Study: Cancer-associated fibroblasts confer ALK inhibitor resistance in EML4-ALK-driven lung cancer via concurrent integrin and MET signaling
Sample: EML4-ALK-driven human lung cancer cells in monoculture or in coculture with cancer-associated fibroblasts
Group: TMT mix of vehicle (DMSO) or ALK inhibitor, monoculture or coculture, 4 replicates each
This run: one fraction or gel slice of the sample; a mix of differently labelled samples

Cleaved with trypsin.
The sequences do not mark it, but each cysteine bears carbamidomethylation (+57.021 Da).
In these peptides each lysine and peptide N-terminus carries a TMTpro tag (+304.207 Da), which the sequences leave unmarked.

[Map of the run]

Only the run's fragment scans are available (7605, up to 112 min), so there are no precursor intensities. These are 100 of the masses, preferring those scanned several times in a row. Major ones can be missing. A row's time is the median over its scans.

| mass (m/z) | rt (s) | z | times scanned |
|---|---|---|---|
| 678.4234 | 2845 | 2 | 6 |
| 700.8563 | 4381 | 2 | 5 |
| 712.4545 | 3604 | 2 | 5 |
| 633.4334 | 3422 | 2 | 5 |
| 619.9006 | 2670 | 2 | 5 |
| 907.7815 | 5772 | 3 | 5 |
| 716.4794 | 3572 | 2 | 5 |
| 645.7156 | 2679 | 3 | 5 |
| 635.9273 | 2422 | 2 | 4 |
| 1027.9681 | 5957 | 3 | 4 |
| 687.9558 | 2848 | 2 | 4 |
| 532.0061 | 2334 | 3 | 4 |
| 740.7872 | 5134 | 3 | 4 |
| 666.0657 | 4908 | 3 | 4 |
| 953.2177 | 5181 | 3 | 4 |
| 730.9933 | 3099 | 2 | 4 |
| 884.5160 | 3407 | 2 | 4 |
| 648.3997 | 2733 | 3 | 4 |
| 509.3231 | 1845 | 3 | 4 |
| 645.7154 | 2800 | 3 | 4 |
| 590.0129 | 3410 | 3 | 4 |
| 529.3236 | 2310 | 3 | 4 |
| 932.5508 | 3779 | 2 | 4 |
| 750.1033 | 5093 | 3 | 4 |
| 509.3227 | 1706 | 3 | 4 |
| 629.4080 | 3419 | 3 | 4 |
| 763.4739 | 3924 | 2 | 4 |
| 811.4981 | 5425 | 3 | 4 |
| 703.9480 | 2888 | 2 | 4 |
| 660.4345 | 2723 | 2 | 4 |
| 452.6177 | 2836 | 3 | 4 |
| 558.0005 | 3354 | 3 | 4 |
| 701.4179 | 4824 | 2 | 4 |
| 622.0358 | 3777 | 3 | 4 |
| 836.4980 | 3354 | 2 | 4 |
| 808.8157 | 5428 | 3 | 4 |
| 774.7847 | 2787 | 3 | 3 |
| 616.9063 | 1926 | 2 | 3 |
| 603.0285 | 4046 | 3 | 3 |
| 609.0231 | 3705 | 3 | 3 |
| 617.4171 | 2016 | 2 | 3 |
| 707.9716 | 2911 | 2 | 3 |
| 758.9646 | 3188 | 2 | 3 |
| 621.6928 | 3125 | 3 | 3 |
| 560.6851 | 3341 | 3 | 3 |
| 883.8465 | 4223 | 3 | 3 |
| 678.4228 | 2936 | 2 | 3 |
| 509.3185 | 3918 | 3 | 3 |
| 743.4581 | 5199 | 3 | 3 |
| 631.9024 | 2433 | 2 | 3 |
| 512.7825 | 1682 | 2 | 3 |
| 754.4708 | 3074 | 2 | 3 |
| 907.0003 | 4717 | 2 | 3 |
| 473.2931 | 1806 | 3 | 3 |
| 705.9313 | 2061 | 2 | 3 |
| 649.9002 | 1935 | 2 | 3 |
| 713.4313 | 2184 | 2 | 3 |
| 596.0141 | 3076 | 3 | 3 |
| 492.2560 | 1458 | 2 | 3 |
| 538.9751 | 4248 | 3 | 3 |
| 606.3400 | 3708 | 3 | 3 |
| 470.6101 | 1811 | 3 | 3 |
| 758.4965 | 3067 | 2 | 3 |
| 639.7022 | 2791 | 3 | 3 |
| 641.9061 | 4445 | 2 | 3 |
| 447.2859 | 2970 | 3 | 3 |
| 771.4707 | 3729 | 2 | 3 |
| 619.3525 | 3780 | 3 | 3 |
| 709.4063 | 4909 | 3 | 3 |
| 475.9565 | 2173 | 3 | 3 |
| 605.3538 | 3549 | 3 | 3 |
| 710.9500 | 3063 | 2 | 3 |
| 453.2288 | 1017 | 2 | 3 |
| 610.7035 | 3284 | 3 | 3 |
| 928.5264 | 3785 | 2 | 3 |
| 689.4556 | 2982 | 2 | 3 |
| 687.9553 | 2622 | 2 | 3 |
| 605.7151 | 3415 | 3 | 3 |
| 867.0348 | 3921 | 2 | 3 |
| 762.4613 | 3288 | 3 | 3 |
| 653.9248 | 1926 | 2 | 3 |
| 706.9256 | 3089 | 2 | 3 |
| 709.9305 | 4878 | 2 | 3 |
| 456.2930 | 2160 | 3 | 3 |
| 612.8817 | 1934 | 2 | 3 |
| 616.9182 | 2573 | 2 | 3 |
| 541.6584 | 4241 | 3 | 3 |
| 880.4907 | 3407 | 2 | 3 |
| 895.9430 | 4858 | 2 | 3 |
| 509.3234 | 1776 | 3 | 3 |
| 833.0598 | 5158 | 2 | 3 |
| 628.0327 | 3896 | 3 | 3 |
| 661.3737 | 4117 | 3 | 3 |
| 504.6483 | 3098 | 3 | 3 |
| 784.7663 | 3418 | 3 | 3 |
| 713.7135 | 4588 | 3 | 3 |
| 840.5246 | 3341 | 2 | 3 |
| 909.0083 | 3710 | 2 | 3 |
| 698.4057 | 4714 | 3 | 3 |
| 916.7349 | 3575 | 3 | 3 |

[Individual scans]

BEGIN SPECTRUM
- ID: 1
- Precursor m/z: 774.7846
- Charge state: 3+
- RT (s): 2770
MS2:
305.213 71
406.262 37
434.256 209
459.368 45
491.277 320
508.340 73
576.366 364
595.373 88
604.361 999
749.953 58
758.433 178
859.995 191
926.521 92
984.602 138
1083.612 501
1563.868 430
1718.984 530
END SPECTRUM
What it could be: {"EGIPPQQQRLIYSGK": "99%"}
From: Ubiquitin-like protein NEDD8 (NEDD8, Q15843)
Matched peaks: y2 at 508.340, y3 at 595.373, y4 at 758.433, y6 at 984.602, y12 at 1718.984, y12^2 at 859.995, b1 at 434.256, b2 at 491.277, b3 at 604.361, b6 at 926.521, a1 at 406.262, a3 at 576.366, cleaved tag at 305.213

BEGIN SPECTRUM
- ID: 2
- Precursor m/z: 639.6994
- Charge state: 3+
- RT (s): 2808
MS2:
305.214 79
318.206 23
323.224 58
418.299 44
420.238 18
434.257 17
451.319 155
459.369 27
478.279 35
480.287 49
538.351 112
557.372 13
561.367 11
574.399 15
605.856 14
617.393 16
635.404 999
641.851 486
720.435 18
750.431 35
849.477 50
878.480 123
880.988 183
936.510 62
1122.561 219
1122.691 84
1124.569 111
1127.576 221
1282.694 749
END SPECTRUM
What it could be: {"IRYESLTDPSK": "90%"}
From: Heat shock protein HSP 90-beta (HSP90AB1, P08238) (or a close relative)
Matched peaks: y1 at 451.319, y2 at 538.351, y3 at 635.404, y3^2 at 318.206, y4 at 750.431, b1 at 418.299, b2 at 574.399, b8 at 1282.694, b8^2 at 641.851, y3-18 at 617.393, b2-17 at 557.372, b3-17 at 720.435, b4-17 at 849.477, b5-17 at 936.510, cleaved tag at 305.214

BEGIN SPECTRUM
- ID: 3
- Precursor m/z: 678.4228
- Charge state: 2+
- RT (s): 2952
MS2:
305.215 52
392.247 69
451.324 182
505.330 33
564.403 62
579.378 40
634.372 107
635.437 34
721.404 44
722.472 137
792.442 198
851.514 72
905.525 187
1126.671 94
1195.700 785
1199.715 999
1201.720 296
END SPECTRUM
What it could be: {"SLESALK": "99%"}
From: Actin-related protein 2/3 complex subunit 1B (ARPC1B, O15143)
Matched peaks: y1 at 451.324, y2 at 564.403, y3 at 635.437, y4 at 722.472, y5 at 851.514, b1 at 392.247, b2 at 505.330, b3 at 634.372, b4 at 721.404, b5 at 792.442, b6 at 905.525, cleaved tag at 305.215

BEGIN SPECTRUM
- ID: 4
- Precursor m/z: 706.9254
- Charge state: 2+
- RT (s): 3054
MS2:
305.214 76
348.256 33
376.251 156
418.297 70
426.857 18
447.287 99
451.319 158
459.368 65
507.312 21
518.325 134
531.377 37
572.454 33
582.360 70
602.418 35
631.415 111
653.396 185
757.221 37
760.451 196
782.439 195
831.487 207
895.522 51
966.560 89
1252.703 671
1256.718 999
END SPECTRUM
What it could be: {"AAALEAMK": "99%"}
From: Stress-induced-phosphoprotein 1 (STIP1, P31948)
Matched peaks: y1 at 451.319, y2 at 582.360, y3 at 653.396, y4 at 782.439, y5 at 895.522, y6 at 966.560, b1 at 376.251, b2 at 447.287, b3 at 518.325, b4 at 631.415, b5 at 760.451, b6 at 831.487, a1 at 348.256, cleaved tag at 305.214

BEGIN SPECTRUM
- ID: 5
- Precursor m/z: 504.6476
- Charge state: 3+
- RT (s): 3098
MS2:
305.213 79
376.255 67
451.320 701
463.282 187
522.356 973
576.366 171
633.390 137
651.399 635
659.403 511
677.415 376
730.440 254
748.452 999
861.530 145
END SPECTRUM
What it could be: {"ASITALEAK": "99%"}
From: Myosin-9 (MYH9, P35579)
Matched peaks: y1 at 451.320, y2 at 522.356, y3 at 651.399, b1 at 376.255, b2 at 463.282, b3 at 576.366, b4 at 677.415, b5 at 748.452, b6 at 861.530, y3-18 at 633.390, b4-18 at 659.403, b5-18 at 730.440, cleaved tag at 305.213

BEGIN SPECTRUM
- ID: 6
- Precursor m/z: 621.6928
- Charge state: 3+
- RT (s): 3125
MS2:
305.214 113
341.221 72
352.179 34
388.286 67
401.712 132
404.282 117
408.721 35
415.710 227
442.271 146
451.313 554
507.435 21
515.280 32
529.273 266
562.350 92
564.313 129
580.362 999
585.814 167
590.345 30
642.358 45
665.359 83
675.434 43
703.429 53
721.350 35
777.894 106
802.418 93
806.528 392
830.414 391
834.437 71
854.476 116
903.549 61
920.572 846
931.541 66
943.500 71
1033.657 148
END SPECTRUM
What it could be: {"VCEHLNLLEK": "99%"}
From: Band 4.1-like protein 3 (EPB41L3, Q9Y2J2) (or a close relative)
Matched peaks: y2 at 580.362, y4 at 806.528, y5 at 920.572, y6 at 1033.657, b1 at 404.282, b2 at 564.313, b4 at 830.414, b4^2 at 415.710, b5 at 943.500, b6^2 at 529.273, b7^2 at 585.814, b8^2 at 642.358, y2-18 at 562.350, y3-18 at 675.434, y5-17 at 903.549, a3 at 665.359, a4 at 802.418, cleaved tag at 305.214

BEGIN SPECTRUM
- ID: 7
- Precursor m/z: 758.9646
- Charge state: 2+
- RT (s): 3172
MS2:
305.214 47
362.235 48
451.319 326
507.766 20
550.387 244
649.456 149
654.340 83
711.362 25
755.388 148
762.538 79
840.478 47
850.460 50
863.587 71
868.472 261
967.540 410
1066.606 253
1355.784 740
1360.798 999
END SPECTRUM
What it could be: {"GEYTLVVK": "99%"}
From: Filamin-A (FLNA, P21333)
Matched peaks: y1 at 451.319, y2 at 550.387, y3 at 649.456, y4 at 762.538, y5 at 863.587, b1 at 362.235, b3 at 654.340, b4 at 755.388, b5 at 868.472, b6 at 967.540, b7 at 1066.606, b5-18 at 850.460, a5 at 840.478, cleaved tag at 305.214

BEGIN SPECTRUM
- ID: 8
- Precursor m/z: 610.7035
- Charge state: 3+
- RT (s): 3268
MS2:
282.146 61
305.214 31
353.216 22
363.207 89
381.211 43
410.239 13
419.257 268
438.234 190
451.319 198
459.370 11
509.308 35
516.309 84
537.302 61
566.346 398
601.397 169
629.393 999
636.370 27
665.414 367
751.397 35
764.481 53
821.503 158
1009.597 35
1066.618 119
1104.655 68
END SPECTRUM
What it could be: {"NPLPPSVGVVDK": "99%"}
From: SERPINE1 mRNA-binding protein 1 (SERBP1, Q8NC51)
Matched peaks: y1 at 451.319, y2 at 566.346, y3 at 665.414, y4 at 764.481, y5 at 821.503, y8 at 1104.655, b1 at 419.257, b2 at 516.309, b3 at 629.393, b7 at 1009.597, b8 at 1066.618, a3 at 601.397, int. PPS at 282.146, int. PPSV at 381.211, int. PPSVG at 438.234, int. PPSVGV at 537.302, cleaved tag at 305.214

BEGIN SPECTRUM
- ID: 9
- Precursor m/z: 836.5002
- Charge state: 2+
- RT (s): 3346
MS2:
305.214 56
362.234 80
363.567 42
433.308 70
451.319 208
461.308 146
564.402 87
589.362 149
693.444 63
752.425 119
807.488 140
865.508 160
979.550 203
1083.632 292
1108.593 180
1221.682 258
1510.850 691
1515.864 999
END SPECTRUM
What it could be: {"GVQYLNEIK": "99%"}
From: Elongation factor 2 (EEF2, P13639)
Matched peaks: y1 at 451.319, y2 at 564.402, y3 at 693.444, y4 at 807.488, y6 at 1083.632, b1 at 362.234, b3 at 589.362, b4 at 752.425, b5 at 865.508, b6 at 979.550, b7 at 1108.593, b8 at 1221.682, a2 at 433.308, cleaved tag at 305.214

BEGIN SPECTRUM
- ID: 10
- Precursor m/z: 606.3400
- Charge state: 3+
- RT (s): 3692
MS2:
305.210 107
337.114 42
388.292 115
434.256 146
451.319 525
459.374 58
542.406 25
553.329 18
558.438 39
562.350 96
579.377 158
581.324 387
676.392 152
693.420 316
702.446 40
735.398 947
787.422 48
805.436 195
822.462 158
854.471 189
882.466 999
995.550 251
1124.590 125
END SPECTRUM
What it could be: {"EFPGFLENQK": "99%"}
From: Protein S100-A10 (S100A10, P60903)
Matched peaks: y1 at 451.319, y2 at 579.377, y3 at 693.420, y4 at 822.462, b1 at 434.256, b2 at 581.324, b4 at 735.398, b5 at 882.466, b6 at 995.550, b7 at 1124.590, y2-17 at 562.350, y3-17 at 676.392, y4-17 at 805.436, a2 at 553.329, a5 at 854.471

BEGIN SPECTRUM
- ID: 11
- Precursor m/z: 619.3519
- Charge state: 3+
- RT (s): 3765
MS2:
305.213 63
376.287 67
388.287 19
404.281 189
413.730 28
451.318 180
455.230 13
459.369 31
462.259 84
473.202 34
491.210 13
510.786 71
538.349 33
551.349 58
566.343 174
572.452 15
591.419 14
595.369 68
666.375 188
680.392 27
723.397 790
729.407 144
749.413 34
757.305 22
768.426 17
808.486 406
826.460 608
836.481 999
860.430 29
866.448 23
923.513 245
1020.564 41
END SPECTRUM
What it could be: {"VFDGIPPPYDK": "99%"}
From: Large ribosomal subunit protein uL13 (RPL13A, P40429) (or a close relative)
Matched peaks: y1 at 451.318, y2 at 566.343, y3 at 729.407, y4 at 826.460, y4^2 at 413.730, y5 at 923.513, y5^2 at 462.259, y6 at 1020.564, y6^2 at 510.786, b1 at 404.281, b2 at 551.349, b3 at 666.375, b4 at 723.397, b5 at 836.481, a1 at 376.287, a5 at 808.486, int. PPPY at 455.230, int. PPYD at 473.202, cleaved tag at 305.213

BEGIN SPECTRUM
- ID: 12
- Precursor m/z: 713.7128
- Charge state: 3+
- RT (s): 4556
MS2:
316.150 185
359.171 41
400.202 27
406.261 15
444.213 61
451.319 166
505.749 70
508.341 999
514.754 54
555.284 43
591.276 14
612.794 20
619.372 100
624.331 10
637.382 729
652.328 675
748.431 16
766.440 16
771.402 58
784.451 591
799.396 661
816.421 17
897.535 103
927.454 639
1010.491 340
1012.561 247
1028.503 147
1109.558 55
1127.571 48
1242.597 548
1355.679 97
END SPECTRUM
What it could be: {"TDMFQTVDLFEGK": "99%"}
From: Transgelin (TAGLN, Q01995)
Matched peaks: y1 at 451.319, y2 at 508.341, y3 at 637.382, y4 at 784.451, y5 at 897.535, y6 at 1012.561, b1 at 406.261, b3 at 652.328, b4 at 799.396, b5 at 927.454, b6 at 1028.503, b7 at 1127.571, b8 at 1242.597, b9 at 1355.679, y3-18 at 619.372, y4-18 at 766.440, b6-18 at 1010.491, b7-18 at 1109.558, a3 at 624.331, a4 at 771.402, int. TVD at 316.150

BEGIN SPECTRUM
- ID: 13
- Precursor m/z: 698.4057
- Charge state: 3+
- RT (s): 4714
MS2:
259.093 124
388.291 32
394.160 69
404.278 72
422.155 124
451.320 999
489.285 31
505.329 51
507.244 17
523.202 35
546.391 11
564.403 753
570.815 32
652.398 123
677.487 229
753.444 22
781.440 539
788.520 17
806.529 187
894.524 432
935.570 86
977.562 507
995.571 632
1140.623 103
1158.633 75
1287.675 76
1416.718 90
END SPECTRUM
What it could be: {"VTFELTYEELLK": "99%"}
From: Inter-alpha-trypsin inhibitor heavy chain H3 (ITIH3, Q06033)
Matched peaks: y1 at 451.320, y2 at 564.403, y3 at 677.487, y4 at 806.529, y5 at 935.570, b1 at 404.278, b2 at 505.329, b3 at 652.398, b4 at 781.440, b5 at 894.524, b6 at 995.571, b7 at 1158.633, b8 at 1287.675, b9 at 1416.718, y2-18 at 546.391, y4-18 at 788.520, b6-18 at 977.562, b7-18 at 1140.623, a4 at 753.444, int. EE at 259.093, int. TYE at 394.160, int. YEE at 422.155, int. ELTY at 507.244, int. TYEE at 523.202

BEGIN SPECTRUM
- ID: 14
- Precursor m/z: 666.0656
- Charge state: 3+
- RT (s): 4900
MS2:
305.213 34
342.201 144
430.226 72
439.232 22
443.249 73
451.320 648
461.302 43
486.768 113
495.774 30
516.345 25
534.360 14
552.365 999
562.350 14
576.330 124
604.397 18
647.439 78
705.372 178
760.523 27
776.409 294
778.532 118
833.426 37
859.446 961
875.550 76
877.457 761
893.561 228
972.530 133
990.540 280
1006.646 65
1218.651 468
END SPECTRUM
What it could be: {"GVDEATIIDILTK": "99%"}
From: Annexin A1 (ANXA1, P04083)
Matched peaks: y1 at 451.320, y2 at 552.365, y4 at 778.532, y5 at 893.561, y6 at 1006.646, b2 at 461.302, b3 at 576.330, b4 at 705.372, b5 at 776.409, b6 at 877.457, b7 at 990.540, b9 at 1218.651, y2-18 at 534.360, y3-18 at 647.439, y4-18 at 760.523, y5-18 at 875.550, b6-18 at 859.446, b7-18 at 972.530, int. IID at 342.201, int. TIID at 443.249, cleaved tag at 305.213

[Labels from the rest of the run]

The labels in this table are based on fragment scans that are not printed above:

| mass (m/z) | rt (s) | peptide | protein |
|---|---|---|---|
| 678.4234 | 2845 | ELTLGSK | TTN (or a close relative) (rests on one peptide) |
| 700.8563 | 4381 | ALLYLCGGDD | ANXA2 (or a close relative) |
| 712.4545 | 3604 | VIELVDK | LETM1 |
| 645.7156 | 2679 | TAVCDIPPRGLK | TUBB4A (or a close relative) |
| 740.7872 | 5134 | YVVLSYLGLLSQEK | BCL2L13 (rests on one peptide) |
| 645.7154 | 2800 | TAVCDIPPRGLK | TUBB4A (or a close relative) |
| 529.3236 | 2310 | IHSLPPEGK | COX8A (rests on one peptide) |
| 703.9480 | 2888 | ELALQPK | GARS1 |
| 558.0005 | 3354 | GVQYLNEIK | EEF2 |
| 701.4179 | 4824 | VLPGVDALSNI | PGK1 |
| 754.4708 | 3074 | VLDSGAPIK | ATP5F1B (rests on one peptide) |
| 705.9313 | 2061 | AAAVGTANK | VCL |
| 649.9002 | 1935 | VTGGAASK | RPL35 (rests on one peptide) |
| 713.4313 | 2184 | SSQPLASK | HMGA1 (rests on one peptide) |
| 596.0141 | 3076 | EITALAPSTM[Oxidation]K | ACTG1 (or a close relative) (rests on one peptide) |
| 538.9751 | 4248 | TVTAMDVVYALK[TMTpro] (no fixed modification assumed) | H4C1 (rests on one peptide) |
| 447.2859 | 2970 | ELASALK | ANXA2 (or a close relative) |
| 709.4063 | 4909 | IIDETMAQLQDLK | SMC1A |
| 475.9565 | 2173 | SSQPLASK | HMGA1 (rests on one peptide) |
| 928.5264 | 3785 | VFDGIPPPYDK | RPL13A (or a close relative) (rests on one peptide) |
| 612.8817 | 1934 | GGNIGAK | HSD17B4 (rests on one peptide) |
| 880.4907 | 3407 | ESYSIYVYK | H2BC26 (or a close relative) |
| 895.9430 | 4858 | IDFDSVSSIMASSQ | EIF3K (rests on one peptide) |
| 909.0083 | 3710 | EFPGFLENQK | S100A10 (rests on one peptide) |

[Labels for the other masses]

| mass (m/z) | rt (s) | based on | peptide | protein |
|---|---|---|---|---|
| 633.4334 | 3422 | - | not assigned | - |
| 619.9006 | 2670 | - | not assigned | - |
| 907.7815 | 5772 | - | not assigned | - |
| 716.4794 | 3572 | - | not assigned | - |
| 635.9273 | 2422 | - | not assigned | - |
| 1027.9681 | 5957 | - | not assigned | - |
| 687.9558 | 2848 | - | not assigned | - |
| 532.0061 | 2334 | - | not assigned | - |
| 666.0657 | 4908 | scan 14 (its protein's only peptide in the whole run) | GVDEATIIDILTK | ANXA1 (rests on one peptide) |
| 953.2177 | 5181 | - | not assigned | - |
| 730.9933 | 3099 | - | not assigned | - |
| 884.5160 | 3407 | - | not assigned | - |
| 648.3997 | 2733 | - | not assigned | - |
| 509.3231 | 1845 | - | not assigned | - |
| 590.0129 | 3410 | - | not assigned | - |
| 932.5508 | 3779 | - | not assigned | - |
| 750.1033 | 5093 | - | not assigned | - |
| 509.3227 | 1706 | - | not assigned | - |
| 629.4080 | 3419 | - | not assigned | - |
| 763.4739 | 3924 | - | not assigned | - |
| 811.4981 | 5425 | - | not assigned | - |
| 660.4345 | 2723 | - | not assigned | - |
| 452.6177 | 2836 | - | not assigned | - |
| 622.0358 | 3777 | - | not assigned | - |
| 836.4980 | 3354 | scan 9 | GVQYLNEIK | EEF2 |
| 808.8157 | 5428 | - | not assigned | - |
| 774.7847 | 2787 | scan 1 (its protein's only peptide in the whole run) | EGIPPQQQRLIYSGK | NEDD8 (rests on one peptide) |
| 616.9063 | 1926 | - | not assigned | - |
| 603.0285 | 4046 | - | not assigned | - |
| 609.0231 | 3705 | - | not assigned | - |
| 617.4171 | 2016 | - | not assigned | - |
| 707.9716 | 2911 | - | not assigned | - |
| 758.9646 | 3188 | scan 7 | GEYTLVVK | FLNA |
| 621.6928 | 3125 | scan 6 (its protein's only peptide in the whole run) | VCEHLNLLEK | EPB41L3 (or a close relative) (rests on one peptide) |
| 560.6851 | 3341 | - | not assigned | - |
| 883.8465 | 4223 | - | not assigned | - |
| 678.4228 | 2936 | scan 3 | SLESALK | ARPC1B |
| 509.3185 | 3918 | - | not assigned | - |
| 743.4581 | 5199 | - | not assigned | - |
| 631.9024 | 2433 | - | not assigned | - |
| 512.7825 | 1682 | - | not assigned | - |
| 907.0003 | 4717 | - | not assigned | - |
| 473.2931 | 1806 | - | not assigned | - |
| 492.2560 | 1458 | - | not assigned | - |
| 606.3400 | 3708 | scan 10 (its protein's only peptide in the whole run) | EFPGFLENQK | S100A10 (rests on one peptide) |
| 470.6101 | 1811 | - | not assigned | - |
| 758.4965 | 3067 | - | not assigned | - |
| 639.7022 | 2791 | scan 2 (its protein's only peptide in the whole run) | IRYESLTDPSK | HSP90AB1 (or a close relative) (rests on one peptide) |
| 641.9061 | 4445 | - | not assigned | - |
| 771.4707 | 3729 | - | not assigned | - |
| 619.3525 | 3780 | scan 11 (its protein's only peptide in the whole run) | VFDGIPPPYDK | RPL13A (or a close relative) (rests on one peptide) |
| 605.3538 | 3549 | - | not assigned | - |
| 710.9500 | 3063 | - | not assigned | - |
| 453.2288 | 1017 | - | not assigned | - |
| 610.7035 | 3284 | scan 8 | NPLPPSVGVVDK | SERBP1 |
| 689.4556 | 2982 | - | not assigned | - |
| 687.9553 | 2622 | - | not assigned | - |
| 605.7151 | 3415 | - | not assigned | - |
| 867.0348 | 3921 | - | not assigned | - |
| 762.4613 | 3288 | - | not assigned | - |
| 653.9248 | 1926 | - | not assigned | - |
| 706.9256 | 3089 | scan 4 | AAALEAMK | STIP1 |
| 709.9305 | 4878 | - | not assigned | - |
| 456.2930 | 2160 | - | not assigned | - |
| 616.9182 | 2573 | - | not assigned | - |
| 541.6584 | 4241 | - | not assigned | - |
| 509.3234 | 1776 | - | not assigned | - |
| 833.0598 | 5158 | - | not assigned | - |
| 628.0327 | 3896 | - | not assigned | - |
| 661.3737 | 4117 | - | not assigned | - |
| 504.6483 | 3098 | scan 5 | ASITALEAK | MYH9 |
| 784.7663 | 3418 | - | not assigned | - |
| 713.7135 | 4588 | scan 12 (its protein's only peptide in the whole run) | TDMFQTVDLFEGK | TAGLN (rests on one peptide) |
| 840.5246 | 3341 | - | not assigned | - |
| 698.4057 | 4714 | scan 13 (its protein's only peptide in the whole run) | VTFELTYEELLK | ITIH3 (rests on one peptide) |
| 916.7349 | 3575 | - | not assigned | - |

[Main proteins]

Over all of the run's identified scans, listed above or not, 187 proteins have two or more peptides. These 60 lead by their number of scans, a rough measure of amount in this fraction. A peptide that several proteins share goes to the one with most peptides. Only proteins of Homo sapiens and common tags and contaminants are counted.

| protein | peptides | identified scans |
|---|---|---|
| Neuroblast differentiation-associated protein AHNAK (AHNAK, Q09666) | 13 | 27 |
| Filamin-A (FLNA, P21333) | 7 | 13 |
| Myosin-9 (MYH9, P35579) | 5 | 13 |
| Cytoplasmic dynein 1 heavy chain 1 (DYNC1H1, Q14204) | 7 | 10 |
| Filamin-C (FLNC, Q14315) | 5 | 9 |
| 60 kDa heat shock protein, mitochondrial (HSPD1, P10809) | 2 | 9 |
| E3 SUMO-protein ligase RanBP2 (RANBP2, P49792) | 7 | 8 |
| Treacle protein (TCOF1, Q13428) | 6 | 8 |
| Ras GTPase-activating-like protein IQGAP1 (IQGAP1, P46940) | 5 | 8 |
| Spectrin alpha chain, non-erythrocytic 1 (SPTAN1, Q13813) | 5 | 8 |
| Vinculin (VCL, P18206) | 4 | 8 |
| Tubulin beta-4A chain (TUBB4A, P04350) (or a close relative) | 2 | 8 |
| Annexin A2 (ANXA2, P07355) (or a close relative) | 2 | 8 |
| Pyruvate kinase PKM (PKM, P14618) | 2 | 8 |
| Microtubule-actin cross-linking factor 1, isoforms 1/2/3/4/5 (MACF1, Q9UPN3) | 6 | 7 |
| Microtubule-associated protein 4 (MAP4, P27816) | 3 | 7 |
| T-complex protein 1 subunit theta (CCT8, P50990) | 3 | 7 |
| Histone H1.3 (H1-3, P16402) (or a close relative) | 2 | 7 |
| Uveal autoantigen with coiled-coil domains and ankyrin repeats (UACA, Q9BZF9) | 5 | 6 |
| Alanine--tRNA ligase, cytoplasmic (AARS1, P49588) | 4 | 6 |
| Glycine--tRNA ligase (GARS1, P41250) | 3 | 6 |
| Protein disulfide-isomerase A4 (PDIA4, P13667) | 3 | 6 |
| Glucosidase 2 subunit beta (PRKCSH, P14314) | 3 | 6 |
| Histone H2B type 3-B (H2BC26, Q8N257) (or a close relative) | 2 | 6 |
| Small ribosomal subunit protein uS7 (RPS5, P46782) | 2 | 6 |
| Elongation factor 2 (EEF2, P13639) | 2 | 6 |
| Golgin subfamily A member 4 (GOLGA4, Q13439) | 5 | 5 |
| Trifunctional enzyme subunit alpha, mitochondrial (HADHA, P40939) | 4 | 5 |
| Talin-1 (TLN1, Q9Y490) | 4 | 5 |
| Vesicle-fusing ATPase (NSF, P46459) | 3 | 5 |
| Citrate synthase, mitochondrial (CS, O75390) | 3 | 5 |
| Endoplasmin (HSP90B1, P14625) | 3 | 5 |
| Ubiquitin-ribosomal protein eL40 fusion protein (UBA52, P62987) (or a close relative) | 3 | 5 |
| Moesin (MSN, P26038) | 3 | 5 |
| C-1-tetrahydrofolate synthase, cytoplasmic (MTHFD1, P11586) | 3 | 5 |
| Phosphoglycerate kinase 1 (PGK1, P00558) | 2 | 5 |
| Mitochondrial proton/calcium exchanger protein (LETM1, O95202) | 2 | 5 |
| Non-selective voltage-gated ion channel VDAC2 (VDAC2, P45880) | 2 | 5 |
| Actin-related protein 2 (ACTR2, P61160) | 2 | 5 |
| Tubulin alpha-1A chain (TUBA1A, Q71U36) (or a close relative) | 2 | 5 |
| Nestin (NES, P48681) | 2 | 5 |
| Elongation factor 1-gamma (EEF1G, P26641) | 2 | 5 |
| Integrin beta-1 (ITGB1, P05556) | 2 | 5 |
| Stalled ribosome sensor GCN1 (GCN1, Q92616) | 4 | 4 |
| Unconventional myosin-Ic (MYO1C, O00159) | 4 | 4 |
| T-complex protein 1 subunit gamma (CCT3, P49368) | 3 | 4 |
| Nuclear pore complex protein Nup93 (NUP93, Q8N1F7) | 3 | 4 |
| SEC23-interacting protein (SEC23IP, Q9Y6Y8) | 3 | 4 |
| Heat shock cognate 71 kDa protein (HSPA8, P11142) | 3 | 4 |
| Ubiquitin carboxyl-terminal hydrolase 9X (USP9X, Q93008) | 3 | 4 |
| Integrin alpha-2 (ITGA2, P17301) | 3 | 4 |
| Splicing factor 3A subunit 1 (SF3A1, Q15459) | 3 | 4 |
| Proteasome subunit alpha type-6 (PSMA6, P60900) | 3 | 4 |
| Isoleucine--tRNA ligase, cytoplasmic (IARS1, P41252) | 3 | 4 |
| Early endosome antigen 1 (EEA1, Q15075) | 3 | 4 |
| Glycogen phosphorylase, liver form (PYGL, P06737) | 3 | 4 |
| Ankycorbin (RAI14, Q9P0K7) | 2 | 4 |
| Myoferlin (MYOF, Q9NZM1) | 2 | 4 |
| Acidic leucine-rich nuclear phosphoprotein 32 family member E (ANP32E, Q9BTT0) | 2 | 4 |
| Malate dehydrogenase, mitochondrial (MDH2, P40926) | 2 | 4 |